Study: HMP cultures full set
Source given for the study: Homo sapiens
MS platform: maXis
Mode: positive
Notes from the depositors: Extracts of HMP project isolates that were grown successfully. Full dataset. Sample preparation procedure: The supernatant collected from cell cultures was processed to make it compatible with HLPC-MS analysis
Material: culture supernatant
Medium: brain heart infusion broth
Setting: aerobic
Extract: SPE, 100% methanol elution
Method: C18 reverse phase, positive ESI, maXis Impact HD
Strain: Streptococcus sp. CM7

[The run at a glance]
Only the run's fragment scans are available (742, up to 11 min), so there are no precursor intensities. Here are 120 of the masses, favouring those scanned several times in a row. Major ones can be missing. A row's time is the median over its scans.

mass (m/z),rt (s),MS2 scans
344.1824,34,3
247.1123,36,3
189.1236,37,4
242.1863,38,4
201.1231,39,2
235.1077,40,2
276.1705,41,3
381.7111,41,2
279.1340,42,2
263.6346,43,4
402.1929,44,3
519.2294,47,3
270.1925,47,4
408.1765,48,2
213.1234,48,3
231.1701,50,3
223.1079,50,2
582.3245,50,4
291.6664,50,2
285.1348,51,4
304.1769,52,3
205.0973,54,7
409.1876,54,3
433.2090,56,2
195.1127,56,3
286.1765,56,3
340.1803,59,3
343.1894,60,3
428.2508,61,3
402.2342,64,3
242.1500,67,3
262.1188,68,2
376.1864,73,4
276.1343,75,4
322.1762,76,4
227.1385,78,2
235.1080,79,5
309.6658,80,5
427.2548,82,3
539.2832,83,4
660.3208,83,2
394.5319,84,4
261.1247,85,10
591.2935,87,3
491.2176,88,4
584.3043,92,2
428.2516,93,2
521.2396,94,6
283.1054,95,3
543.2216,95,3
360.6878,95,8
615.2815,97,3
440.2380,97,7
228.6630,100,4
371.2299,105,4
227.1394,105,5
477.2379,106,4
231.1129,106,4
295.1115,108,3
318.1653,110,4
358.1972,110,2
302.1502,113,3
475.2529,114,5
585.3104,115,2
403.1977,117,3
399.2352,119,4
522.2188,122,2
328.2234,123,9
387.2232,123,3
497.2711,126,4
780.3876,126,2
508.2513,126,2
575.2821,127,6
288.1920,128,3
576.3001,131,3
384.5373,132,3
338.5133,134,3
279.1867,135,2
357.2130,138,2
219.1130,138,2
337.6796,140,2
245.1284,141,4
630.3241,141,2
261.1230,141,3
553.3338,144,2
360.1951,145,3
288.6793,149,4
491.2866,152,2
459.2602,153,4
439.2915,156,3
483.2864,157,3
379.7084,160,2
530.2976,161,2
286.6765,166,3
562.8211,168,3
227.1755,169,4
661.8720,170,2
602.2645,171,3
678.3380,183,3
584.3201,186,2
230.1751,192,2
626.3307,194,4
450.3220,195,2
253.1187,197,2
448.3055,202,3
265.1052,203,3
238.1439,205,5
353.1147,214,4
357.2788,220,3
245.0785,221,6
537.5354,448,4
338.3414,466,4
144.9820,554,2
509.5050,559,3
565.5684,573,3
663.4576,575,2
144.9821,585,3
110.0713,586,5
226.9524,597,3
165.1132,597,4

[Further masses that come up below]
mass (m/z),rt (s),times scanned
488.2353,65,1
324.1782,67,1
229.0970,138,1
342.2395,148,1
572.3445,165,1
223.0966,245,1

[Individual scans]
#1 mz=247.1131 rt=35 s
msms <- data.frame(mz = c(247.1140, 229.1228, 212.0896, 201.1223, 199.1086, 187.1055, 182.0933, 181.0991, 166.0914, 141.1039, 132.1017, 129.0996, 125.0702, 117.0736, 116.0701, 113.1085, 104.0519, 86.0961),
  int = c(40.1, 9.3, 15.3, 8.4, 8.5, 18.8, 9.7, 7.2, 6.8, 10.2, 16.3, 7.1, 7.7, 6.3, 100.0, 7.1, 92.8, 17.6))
Likely Methionylproline, CSCCC(N)C(=O)N1CCCC1C(=O)O or a close isomer (C10H18N2O3S, [M+H]+). Class: Carboxylic acids and derivatives.
Assigned peaks: 86.0961 C5H12N+ loss of C5H7NO3S | 104.0519 C4H10NS+ loss of C6H9NO3 | 116.0701 C5H10NO2+ loss of C5H9NOS | 125.0702 C6H9N2O+ loss of C4H10O2S | 132.1017 C6H14NO2+ loss of C4H5NOS | 181.0991 C6H17N2O2S+ loss of C4H2O | 187.1055 C8H15N2O3+ loss of C2H4S | 201.1223 C9H17N2O3+ loss of CH2S

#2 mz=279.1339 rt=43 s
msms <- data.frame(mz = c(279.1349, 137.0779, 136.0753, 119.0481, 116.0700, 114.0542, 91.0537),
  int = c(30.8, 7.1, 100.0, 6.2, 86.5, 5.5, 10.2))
Putatively tyrosyl-proline (C14H18N2O4, [M+H]+): C(N)(Cc1ccc(O)cc1)C(=O)N1CCCC1C(=O)O. Compound class: Organic acids and derivatives / Carboxylic acids and derivatives.
Assigned peaks: 91.0537 C7H7+ benzyl/tropylium | 114.0542 C5H8NO2+ loss of C9H11NO2 | 116.0700 C5H10NO2+ loss of C9H9NO2 | 119.0481 C8H7O+ loss of C6H12N2O3 | 136.0753 C8H10NO+ tyrosine immonium | 279.1349 C14H19N2O4+ precursor

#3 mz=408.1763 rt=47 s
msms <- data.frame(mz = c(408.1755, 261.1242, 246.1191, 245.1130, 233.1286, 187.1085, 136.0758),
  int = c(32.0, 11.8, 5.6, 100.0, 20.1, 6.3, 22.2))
Likely Tyr-Pro-Glu, NC(Cc1ccc(O)cc1)C(=O)N1CCCC1C(=O)NC(CCC(=O)O)C(=O)O or a close isomer (C19H25N3O7, [M+H]+). Class: Polypeptides.
Assigned peaks: 136.0758 C8H10NO+ | 233.1286 C13H17N2O2+ loss of C6H9NO5 | 245.1130 C10H17N2O5+ loss of C9H9NO2 | 408.1755 C19H26N3O7+ precursor

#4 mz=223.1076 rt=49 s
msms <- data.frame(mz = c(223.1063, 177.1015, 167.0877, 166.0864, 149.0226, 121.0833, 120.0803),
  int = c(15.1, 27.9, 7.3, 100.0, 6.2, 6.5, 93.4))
[M+H]+, C11H14N2O3, NCC(=O)NC(Cc1ccccc1)C(=O)O, Glycyl-L-phenylalanine [level 2].
Assigned peaks: 120.0803 C8H10N+ phenylalanine immonium | 166.0864 C9H12NO2+ loss of C2H3NO | 177.1015 C10H13N2O+ loss of CH2O2 | 223.1063 C11H15N2O3+ precursor

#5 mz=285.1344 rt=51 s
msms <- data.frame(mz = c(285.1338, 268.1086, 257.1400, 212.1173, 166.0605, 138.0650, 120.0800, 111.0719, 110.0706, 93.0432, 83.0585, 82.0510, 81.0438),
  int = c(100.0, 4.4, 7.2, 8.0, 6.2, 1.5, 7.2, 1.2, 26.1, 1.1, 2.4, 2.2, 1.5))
Likely CYCLO(-HIS-PHE), O=C1NC(Cc2cnc[nH]2)C(=O)NC1Cc1ccccc1 or a close isomer (C15H16N4O2, [M+H]+). Class: Carboxylic acids and derivatives.
Assigned peaks: 81.0438 C4H5N2+ | 93.0432 C5H5N2+ loss of C10H12N2O2 | 110.0706 C5H8N3+ loss of C10H9NO2 | 120.0800 C8H10N+ loss of C7H7N3O2 | 138.0650 C6H8N3O+ loss of C9H9NO | 166.0605 C7H8N3O2+ loss of C8H9N | 212.1173 C13H14N3+ loss of C2H3NO2 | 257.1400 C14H17N4O+ loss of CO | 268.1086 C15H14N3O2+ loss of NH3 | 285.1338 C15H17N4O2+ precursor

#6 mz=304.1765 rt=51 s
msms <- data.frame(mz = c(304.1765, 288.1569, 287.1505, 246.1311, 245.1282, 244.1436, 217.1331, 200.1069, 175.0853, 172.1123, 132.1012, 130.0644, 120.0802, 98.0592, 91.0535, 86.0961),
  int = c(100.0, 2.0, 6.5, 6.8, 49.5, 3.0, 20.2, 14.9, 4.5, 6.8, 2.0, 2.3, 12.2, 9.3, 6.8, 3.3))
Likely N=C(N)NCCCC1NC(=O)C(Cc2ccccc2)NC1=O or a close isomer (C15H21N5O2, [M+H]+). Class: Carboxylic acids and derivatives.
Assigned peaks: 86.0961 C5H12N+ | 91.0535 C7H7+ | 98.0592 C5H8NO+ | 120.0802 C8H10N+ loss of C7H12N4O2 | 130.0644 C9H8N+ loss of C6H14N4O2 | 132.1012 C6H14NO2+ loss of C9H8N4 | 172.1123 C12H14N+ loss of C3H8N4O2 | 175.0853 C10H11N2O+ loss of C5H11N3O | 200.1069 C13H14NO+ loss of C2H8N4O | 217.1331 C13H17N2O+ loss of C2H5N3O | 244.1436 C14H18N3O+ loss of CH4N2O | 245.1282 C14H17N2O2+ loss of CH5N3 | 287.1505 C15H19N4O2+ loss of NH3 | 304.1765 C15H22N5O2+ precursor

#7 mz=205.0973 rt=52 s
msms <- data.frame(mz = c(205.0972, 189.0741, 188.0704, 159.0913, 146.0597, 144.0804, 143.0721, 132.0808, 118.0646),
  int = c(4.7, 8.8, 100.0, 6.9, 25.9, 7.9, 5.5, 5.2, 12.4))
Level 2: Tryptophan | C11H12N2O2 | [M+H]+ | NC(Cc1c[nH]c2ccccc12)C(=O)O The isomer O=C(O)CNCc1c[nH]c2ccccc12 fits about as well. Belongs to Indoles and derivatives.
Assigned peaks: 118.0646 C8H8N+ loss of C3H5NO2 | 132.0808 C9H10N+ loss of C2H3NO2 | 144.0804 C10H10N+ loss of CH3NO2 | 146.0597 C9H8NO+ loss of C2H5NO | 159.0913 C10H11N2+ loss of CH2O2 | 188.0704 C11H10NO2+ loss of NH3 | 205.0972 C11H13N2O2+ precursor

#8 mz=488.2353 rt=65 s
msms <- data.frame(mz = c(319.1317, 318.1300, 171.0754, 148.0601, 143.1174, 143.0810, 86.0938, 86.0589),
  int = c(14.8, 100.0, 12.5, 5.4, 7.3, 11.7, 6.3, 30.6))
[M+H]+ of C20H33N5O9; a weak lead is CC(C)CC(NC(=O)CN)C(=O)N1CC(O)CC1C(=O)NCC(=O)NC(CCC(=O)O)C(=O)O or something close to it.
Assigned peaks: 86.0589 C4H8NO+ | 143.0810 C6H11N2O2+ | 143.1174 C7H15N2O+ | 171.0754 C7H11N2O3+
Ranked candidates for C20H33N5O9 [M+H]+: CC(C)CC(NC(=O)CN)C(=O)N1CC(O)CC1C(=O)NCC(=O)NC(CCC(=O)O)C(=O)O, p=0.41 | CCC(C)C(NC(=O)CN)C(=O)N1CC(O)CC1C(=O)NCC(=O)NC(CCC(=O)O)C(=O)O (in silico), p=0.04 | other, p=0.55

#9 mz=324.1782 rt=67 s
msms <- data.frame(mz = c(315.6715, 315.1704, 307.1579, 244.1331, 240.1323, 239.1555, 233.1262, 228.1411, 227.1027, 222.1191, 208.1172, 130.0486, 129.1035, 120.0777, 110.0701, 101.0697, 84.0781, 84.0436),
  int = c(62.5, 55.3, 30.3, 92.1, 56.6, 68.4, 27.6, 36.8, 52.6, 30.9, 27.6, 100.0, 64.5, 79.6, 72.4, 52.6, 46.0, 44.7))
[M+Na]+ of C15H27NO5; best candidate, uncertain: Glu-C10:0, CCCCCCCCCC(=O)NC(CCC(=O)O)C(=O)O.

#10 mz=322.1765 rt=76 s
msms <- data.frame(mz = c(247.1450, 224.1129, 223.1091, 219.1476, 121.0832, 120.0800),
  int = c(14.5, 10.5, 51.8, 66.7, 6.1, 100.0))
Likely Val-Phe-Gly, CC(C)C(N)C(=O)NC(Cc1ccccc1)C(=O)NCC(=O)O or a close isomer (C16H23N3O4, [M+H]+). Class: Polypeptides.
Assigned peaks: 120.0800 C8H10N+ | 219.1476 C13H19N2O+ loss of C3H5NO3 | 223.1091 C14H13N3+• | 247.1450 C14H19N2O2+ loss of C2H5NO2

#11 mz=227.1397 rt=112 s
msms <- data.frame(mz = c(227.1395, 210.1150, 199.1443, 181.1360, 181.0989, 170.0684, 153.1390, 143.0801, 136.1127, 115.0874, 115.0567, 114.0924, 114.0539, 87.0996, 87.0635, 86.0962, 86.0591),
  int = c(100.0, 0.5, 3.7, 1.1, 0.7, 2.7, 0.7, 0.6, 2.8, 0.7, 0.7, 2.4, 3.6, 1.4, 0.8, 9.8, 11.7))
cyclo(L-Leu-L-4-Hyp), C11H18N2O3, [M+H]+, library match (level 2). SMILES CC(C)CC1NC(=O)C2CC(O)CN2C1=O Stereochemistry is not determined. (Carboxylic acids and derivatives).
Assigned peaks: 86.0591 C4H8NO+ loss of C7H11NO2 | 86.0962 C5H12N+ loss of C6H7NO3 | 114.0539 C5H8NO2+ loss of C6H11NO | 136.1127 C9H14N+ loss of C2H5NO3 | 143.0801 C6H11N2O2+ loss of C5H8O | 153.1390 C9H17N2+ loss of C2H2O3 | 199.1443 C10H19N2O2+ loss of CO | 227.1395 C11H19N2O3+ precursor

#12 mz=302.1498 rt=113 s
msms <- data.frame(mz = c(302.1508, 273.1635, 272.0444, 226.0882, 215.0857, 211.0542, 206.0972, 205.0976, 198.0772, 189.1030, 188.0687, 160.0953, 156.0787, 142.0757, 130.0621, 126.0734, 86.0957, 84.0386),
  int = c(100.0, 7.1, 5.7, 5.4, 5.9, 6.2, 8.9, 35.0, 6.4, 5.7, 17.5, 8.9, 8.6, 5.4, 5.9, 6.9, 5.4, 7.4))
[M+H]+ of C16H19N3O3; a weak lead is prolyltryptophan, O=C(O)C(Cc1c[nH]c2ccccc12)NC(=O)C1CCCN1 or something close to it.
Assigned peaks: 86.0957 C5H12N+ | 160.0953 C7H14NO3+ loss of C9H6N2 | 188.0687 C11H10NO2+ loss of C5H10N2O | 198.0772 C12H10N2O+• | 205.0976 C11H13N2O2+ loss of C5H7NO | 206.0972 C15H12N+ | 302.1508 C16H20N3O3+ precursor

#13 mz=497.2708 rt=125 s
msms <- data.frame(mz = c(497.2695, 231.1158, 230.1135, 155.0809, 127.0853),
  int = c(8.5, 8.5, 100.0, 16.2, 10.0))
[M+H]+ of C22H36N6O7; a weak lead is CCC(C)C(NC(=O)C1CCCN1C(=O)CN)C(=O)N1CCCC1C(=O)NC(CC(N)=O)C(=O)O or something close to it. Class: Polypeptides.
Assigned peaks: 127.0853 C6H11N2O+ | 155.0809 C7H11N2O2+ | 230.1135 C9H16N3O4+ | 497.2695 C22H37N6O7+ precursor

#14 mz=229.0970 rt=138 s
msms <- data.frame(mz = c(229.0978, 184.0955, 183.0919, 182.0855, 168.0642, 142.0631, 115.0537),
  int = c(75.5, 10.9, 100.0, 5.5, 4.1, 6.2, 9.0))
[M+H]+ of C13H12N2O2; best candidate, uncertain: CC1=NC(C(=O)O)Cc2c1[nH]c1ccccc21. This scan alone may not settle the call.
Assigned peaks: 115.0537 C9H7+ loss of C4H6N2O2 | 183.0919 C12H11N2+ loss of CH2O2 | 229.0978 C13H13N2O2+ precursor
Ranked candidates for C13H12N2O2 [M+H]+: CC1=NC(C(=O)O)Cc2c1[nH]c1ccccc21, p=0.56 | other, p=0.44

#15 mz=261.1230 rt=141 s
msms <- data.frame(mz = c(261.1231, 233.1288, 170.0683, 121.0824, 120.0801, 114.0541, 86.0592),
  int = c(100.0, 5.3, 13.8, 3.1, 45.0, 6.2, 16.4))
[M+H]+ of C14H16N2O3. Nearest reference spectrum cyclo(Phe-4-Hyp), O=C1NC(Cc2ccccc2)C(=O)N2CC(O)CC12; the fit is partial, so an isomer is as likely.
Assigned peaks: 114.0541 C5H8NO2+ loss of C9H9NO | 120.0801 C8H10N+ loss of C6H7NO3 | 170.0683 C7H10N2O3+• | 233.1288 C13H17N2O2+ loss of CO | 261.1231 C14H17N2O3+ precursor

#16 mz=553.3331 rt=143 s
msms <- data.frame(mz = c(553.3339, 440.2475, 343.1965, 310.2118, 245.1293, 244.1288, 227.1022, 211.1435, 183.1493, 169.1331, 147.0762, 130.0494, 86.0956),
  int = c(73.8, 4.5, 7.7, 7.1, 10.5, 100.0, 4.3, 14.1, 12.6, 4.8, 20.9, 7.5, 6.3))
[M+H]+ of C26H44N6O7; a weak lead is CC(C)CC(N)C(=O)N1CCCC1C(=O)NC(C(=O)N1CCCC1C(=O)NC(CCC(N)=O)C(=O)O)C(C)C or something close to it.
Assigned peaks: 86.0956 C5H12N+ | 130.0494 C5H8NO3+ | 147.0762 C5H11N2O3+ | 169.1331 C9H17N2O+ | 183.1493 C10H19N2O+ | 211.1435 C11H19N2O2+ | 244.1288 C10H18N3O4+ | 310.2118 C16H28N3O3+ | 343.1965 C15H27N4O5+ | 440.2475 C20H34N5O6+ loss of C6H11NO | 553.3339 C26H45N6O7+ precursor

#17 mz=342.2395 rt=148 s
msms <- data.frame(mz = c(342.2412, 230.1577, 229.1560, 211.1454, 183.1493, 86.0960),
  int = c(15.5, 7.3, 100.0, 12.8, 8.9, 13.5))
[M+H]+, C17H31N3O4, CCC(C)C(N)C(=O)N1CCCC1C(=O)NC(C(=O)O)C(C)CC, diprotin A [level 2] Isomers are not excluded.
Assigned peaks: 86.0960 C5H12N+ | 183.1493 C10H19N2O+ loss of C7H13NO3 | 342.2412 C17H32N3O4+ precursor

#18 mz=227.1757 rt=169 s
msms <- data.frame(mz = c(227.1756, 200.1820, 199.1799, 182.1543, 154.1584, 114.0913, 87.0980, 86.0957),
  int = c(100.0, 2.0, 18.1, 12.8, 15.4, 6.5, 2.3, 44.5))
[M+H]+ of C12H22N2O2; a weak lead is Cyclo(L-leucyl-leucyl), CC(C)CC1NC(=O)C(CC(C)C)NC1=O or something close to it. Class: Carboxylic acids and derivatives.
Assigned peaks: 86.0957 C5H12N+ loss of C7H11NO2 | 114.0913 C6H12NO+ loss of C6H11NO | 154.1584 C10H20N+ loss of C2H3NO2 | 182.1543 C11H20NO+ loss of CH3NO | 199.1799 C11H23N2O+ loss of CO | 227.1756 C12H23N2O2+ precursor

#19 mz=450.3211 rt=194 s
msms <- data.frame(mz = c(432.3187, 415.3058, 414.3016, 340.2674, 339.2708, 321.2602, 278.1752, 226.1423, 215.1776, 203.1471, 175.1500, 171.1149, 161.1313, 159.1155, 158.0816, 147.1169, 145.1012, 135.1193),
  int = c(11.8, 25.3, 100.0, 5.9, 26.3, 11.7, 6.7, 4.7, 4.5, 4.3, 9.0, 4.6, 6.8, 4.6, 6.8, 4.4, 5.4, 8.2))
Formula C26H43NO5, ion [M+H]+. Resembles Glycoursodeoxycholic acid (CC(CCC(=O)NCC(=O)O)C1CCC2C3C(O)CC4CC(O)CCC4(C)C3CCC12C) but not peak for peak; possibly an isomer. The isomer glycodeoxycholic acid (CC(CCC(=O)NCC(=O)O)C1CCC2C3CCC4CC(O)CCC4(C)C3CC(O)C12C) fits about as well.
Assigned peaks: 147.1169 C11H15+ | 158.0816 C7H12NO3+ | 161.1313 C12H17+ | 215.1776 C16H23+ | 321.2602 C17H37O5+ loss of C9H7N | 414.3016 C26H40NO3+ loss of 2 H2O

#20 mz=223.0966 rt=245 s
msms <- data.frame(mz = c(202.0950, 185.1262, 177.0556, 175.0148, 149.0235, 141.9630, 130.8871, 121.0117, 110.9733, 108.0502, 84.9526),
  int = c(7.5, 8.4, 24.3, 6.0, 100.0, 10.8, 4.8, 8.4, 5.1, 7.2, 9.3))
[M+H]+ of C12H14O4; a weak lead is Diethyl phthalate, CCOC(=O)c1ccccc1C(=O)OCC or something close to it.
Assigned peaks: 149.0235 C8H5O3+ loss of C4H10O
Ranked candidates for C12H14O4 [M+H]+: Diethyl phthalate, CCOC(=O)c1ccccc1C(=O)OCC, p=0.43 | other, p=0.57

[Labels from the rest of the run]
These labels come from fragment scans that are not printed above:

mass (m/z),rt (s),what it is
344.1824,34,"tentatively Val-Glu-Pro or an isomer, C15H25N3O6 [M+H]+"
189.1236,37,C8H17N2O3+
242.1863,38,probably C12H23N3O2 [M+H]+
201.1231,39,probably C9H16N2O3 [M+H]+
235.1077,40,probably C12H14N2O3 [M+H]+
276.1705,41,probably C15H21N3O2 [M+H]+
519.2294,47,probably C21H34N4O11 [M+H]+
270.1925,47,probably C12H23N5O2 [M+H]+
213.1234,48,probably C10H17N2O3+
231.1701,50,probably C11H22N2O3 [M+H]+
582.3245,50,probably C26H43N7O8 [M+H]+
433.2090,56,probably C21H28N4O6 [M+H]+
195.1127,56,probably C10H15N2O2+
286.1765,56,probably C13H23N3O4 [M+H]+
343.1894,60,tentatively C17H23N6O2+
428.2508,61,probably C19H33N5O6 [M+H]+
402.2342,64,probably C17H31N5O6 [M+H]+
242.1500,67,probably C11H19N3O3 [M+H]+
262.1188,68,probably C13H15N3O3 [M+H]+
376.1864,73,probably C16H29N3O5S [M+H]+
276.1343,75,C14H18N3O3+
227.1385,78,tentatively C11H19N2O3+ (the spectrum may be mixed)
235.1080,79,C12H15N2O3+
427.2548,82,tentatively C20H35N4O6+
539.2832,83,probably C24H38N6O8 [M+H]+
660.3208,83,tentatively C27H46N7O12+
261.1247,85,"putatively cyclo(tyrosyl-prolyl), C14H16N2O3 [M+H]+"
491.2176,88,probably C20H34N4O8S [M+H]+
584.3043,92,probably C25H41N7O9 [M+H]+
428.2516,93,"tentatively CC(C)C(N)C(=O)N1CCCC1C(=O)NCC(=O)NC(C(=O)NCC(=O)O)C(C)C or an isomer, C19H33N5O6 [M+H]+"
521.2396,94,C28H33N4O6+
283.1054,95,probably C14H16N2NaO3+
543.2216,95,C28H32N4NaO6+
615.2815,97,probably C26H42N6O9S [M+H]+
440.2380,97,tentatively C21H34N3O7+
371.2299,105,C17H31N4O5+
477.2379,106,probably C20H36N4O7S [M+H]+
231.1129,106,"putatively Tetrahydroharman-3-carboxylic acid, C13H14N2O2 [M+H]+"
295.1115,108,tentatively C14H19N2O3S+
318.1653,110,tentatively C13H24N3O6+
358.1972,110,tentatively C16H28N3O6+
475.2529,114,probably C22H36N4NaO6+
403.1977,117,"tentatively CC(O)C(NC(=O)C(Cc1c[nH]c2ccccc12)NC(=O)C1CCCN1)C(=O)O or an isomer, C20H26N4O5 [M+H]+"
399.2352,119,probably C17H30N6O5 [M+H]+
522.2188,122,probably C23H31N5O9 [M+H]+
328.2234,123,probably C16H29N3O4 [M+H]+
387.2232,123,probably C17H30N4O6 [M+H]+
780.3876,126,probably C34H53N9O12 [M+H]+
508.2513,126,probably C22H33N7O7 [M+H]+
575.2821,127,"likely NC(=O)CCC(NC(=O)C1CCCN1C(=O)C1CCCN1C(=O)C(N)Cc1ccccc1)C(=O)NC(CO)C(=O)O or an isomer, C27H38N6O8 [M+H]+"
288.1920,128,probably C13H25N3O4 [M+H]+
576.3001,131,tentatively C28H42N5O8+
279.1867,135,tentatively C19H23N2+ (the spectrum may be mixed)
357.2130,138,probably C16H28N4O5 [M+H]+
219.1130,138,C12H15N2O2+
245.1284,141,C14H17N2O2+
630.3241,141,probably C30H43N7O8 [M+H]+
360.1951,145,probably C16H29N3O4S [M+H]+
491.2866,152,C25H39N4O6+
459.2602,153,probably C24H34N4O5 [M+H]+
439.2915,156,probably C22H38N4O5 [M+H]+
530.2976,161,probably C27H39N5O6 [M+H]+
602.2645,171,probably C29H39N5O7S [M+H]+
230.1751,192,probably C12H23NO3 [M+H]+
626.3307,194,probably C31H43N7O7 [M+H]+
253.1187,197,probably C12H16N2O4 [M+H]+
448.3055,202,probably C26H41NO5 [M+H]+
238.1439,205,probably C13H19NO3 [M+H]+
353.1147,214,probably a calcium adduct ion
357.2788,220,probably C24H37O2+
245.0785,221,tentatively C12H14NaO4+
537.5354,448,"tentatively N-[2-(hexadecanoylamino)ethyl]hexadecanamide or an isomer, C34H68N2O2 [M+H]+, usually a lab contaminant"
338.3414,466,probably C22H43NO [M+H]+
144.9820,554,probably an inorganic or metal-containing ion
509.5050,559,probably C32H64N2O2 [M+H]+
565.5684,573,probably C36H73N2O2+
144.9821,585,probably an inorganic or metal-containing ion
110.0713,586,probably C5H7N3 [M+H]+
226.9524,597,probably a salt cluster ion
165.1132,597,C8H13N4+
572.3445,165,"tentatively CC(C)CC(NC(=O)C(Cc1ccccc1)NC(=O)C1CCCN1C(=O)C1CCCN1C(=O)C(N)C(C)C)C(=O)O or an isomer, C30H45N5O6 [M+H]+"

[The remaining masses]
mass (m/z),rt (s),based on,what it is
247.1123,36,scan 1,"likely Methionylproline or an isomer, C10H18N2O3S [M+H]+"
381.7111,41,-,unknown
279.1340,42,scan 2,"putatively tyrosyl-proline, C14H18N2O4 [M+H]+"
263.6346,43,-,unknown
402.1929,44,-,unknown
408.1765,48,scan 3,"likely Tyr-Pro-Glu or an isomer, C19H25N3O7 [M+H]+"
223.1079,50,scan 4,"putatively Glycyl-L-phenylalanine, C11H14N2O3 [M+H]+"
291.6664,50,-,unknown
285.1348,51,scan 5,"likely CYCLO(-HIS-PHE) or an isomer, C15H16N4O2 [M+H]+"
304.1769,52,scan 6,"likely N=C(N)NCCCC1NC(=O)C(Cc2ccccc2)NC1=O or an isomer, C15H21N5O2 [M+H]+"
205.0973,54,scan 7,"putatively Tryptophan or an isomer, C11H12N2O2 [M+H]+"
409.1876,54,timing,probably [2M+H]+ of the molecule that gives 205.0973 (putatively Tryptophan or an isomer)
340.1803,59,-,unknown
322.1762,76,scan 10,"likely Val-Phe-Gly or an isomer, C16H23N3O4 [M+H]+"
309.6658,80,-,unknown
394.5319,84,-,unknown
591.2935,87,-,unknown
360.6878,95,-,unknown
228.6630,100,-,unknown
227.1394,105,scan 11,"putatively cyclo(L-Leu-L-4-Hyp) or an isomer, C11H18N2O3 [M+H]+"
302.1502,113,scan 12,"tentatively prolyltryptophan or an isomer, C16H19N3O3 [M+H]+"
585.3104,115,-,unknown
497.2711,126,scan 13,"tentatively CCC(C)C(NC(=O)C1CCCN1C(=O)CN)C(=O)N1CCCC1C(=O)NC(CC(N)=O)C(=O)O or an isomer, C22H36N6O7 [M+H]+"
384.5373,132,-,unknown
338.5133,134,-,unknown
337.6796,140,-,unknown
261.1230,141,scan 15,"tentatively cyclo(Phe-4-Hyp) or an isomer, C14H16N2O3 [M+H]+"
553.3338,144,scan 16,"tentatively CC(C)CC(N)C(=O)N1CCCC1C(=O)NC(C(=O)N1CCCC1C(=O)NC(CCC(N)=O)C(=O)O)C(C)C or an isomer, C26H44N6O7 [M+H]+"
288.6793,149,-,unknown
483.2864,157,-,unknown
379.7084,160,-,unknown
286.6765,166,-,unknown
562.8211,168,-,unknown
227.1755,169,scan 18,"tentatively Cyclo(L-leucyl-leucyl) or an isomer, C12H22N2O2 [M+H]+"
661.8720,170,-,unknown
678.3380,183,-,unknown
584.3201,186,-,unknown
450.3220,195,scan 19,"tentatively Glycoursodeoxycholic acid or an isomer, C26H43NO5 [M+H]+"
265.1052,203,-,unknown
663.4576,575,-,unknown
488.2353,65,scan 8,"tentatively CC(C)CC(NC(=O)CN)C(=O)N1CC(O)CC1C(=O)NCC(=O)NC(CCC(=O)O)C(=O)O or an isomer, C20H33N5O9 [M+H]+"
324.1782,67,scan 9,"tentatively Glu-C10:0, C15H27NO5 [M+Na]+"
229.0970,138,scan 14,"tentatively CC1=NC(C(=O)O)Cc2c1[nH]c1ccccc21, C13H12N2O2 [M+H]+"
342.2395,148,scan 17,"putatively diprotin A or an isomer, C17H31N3O4 [M+H]+"
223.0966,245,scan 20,"tentatively Diethyl phthalate or an isomer, C12H14O4 [M+H]+, usually a lab contaminant"

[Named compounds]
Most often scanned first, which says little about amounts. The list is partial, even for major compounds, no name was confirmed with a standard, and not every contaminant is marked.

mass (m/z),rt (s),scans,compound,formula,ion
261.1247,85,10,putatively cyclo(tyrosyl-prolyl),C14H16N2O3,[M+H]+
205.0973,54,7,putatively Tryptophan or an isomer,C11H12N2O2,[M+H]+
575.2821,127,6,likely NC(=O)CCC(NC(=O)C1CCCN1C(=O)C1CCCN1C(=O)C(N)Cc1ccccc1)C(=O)NC(CO)C(=O)O or an isomer,C27H38N6O8,[M+H]+
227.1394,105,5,putatively cyclo(L-Leu-L-4-Hyp) or an isomer,C11H18N2O3,[M+H]+
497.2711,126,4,tentatively CCC(C)C(NC(=O)C1CCCN1C(=O)CN)C(=O)N1CCCC1C(=O)NC(CC(N)=O)C(=O)O or an isomer,C22H36N6O7,[M+H]+
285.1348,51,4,likely CYCLO(-HIS-PHE) or an isomer,C15H16N4O2,[M+H]+
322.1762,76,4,likely Val-Phe-Gly or an isomer,C16H23N3O4,[M+H]+
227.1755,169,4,tentatively Cyclo(L-leucyl-leucyl) or an isomer,C12H22N2O2,[M+H]+
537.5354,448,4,"tentatively N-[2-(hexadecanoylamino)ethyl]hexadecanamide or an isomer, usually a lab contaminant",C34H68N2O2,[M+H]+
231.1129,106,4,putatively Tetrahydroharman-3-carboxylic acid,C13H14N2O2,[M+H]+
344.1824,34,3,tentatively Val-Glu-Pro or an isomer,C15H25N3O6,[M+H]+
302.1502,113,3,tentatively prolyltryptophan or an isomer,C16H19N3O3,[M+H]+
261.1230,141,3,tentatively cyclo(Phe-4-Hyp) or an isomer,C14H16N2O3,[M+H]+
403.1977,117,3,tentatively CC(O)C(NC(=O)C(Cc1c[nH]c2ccccc12)NC(=O)C1CCCN1)C(=O)O or an isomer,C20H26N4O5,[M+H]+
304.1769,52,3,likely N=C(N)NCCCC1NC(=O)C(Cc2ccccc2)NC1=O or an isomer,C15H21N5O2,[M+H]+
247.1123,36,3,likely Methionylproline or an isomer,C10H18N2O3S,[M+H]+
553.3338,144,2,tentatively CC(C)CC(N)C(=O)N1CCCC1C(=O)NC(C(=O)N1CCCC1C(=O)NC(CCC(N)=O)C(=O)O)C(C)C or an isomer,C26H44N6O7,[M+H]+
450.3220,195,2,tentatively Glycoursodeoxycholic acid or an isomer,C26H43NO5,[M+H]+
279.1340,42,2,putatively tyrosyl-proline,C14H18N2O4,[M+H]+
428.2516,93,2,tentatively CC(C)C(N)C(=O)N1CCCC1C(=O)NCC(=O)NC(C(=O)NCC(=O)O)C(C)C or an isomer,C19H33N5O6,[M+H]+
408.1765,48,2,likely Tyr-Pro-Glu or an isomer,C19H25N3O7,[M+H]+
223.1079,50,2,putatively Glycyl-L-phenylalanine,C11H14N2O3,[M+H]+
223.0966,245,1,"tentatively Diethyl phthalate or an isomer, usually a lab contaminant",C12H14O4,[M+H]+
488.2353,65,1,tentatively CC(C)CC(NC(=O)CN)C(=O)N1CC(O)CC1C(=O)NCC(=O)NC(CCC(=O)O)C(=O)O or an isomer,C20H33N5O9,[M+H]+
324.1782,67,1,tentatively Glu-C10:0,C15H27NO5,[M+Na]+
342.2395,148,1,putatively diprotin A or an isomer,C17H31N3O4,[M+H]+
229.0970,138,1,tentatively CC1=NC(C(=O)O)Cc2c1[nH]c1ccccc21,C13H12N2O2,[M+H]+
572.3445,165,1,tentatively CC(C)CC(NC(=O)C(Cc1ccccc1)NC(=O)C1CCCN1C(=O)C1CCCN1C(=O)C(N)C(C)C)C(=O)O or an isomer,C30H45N5O6,[M+H]+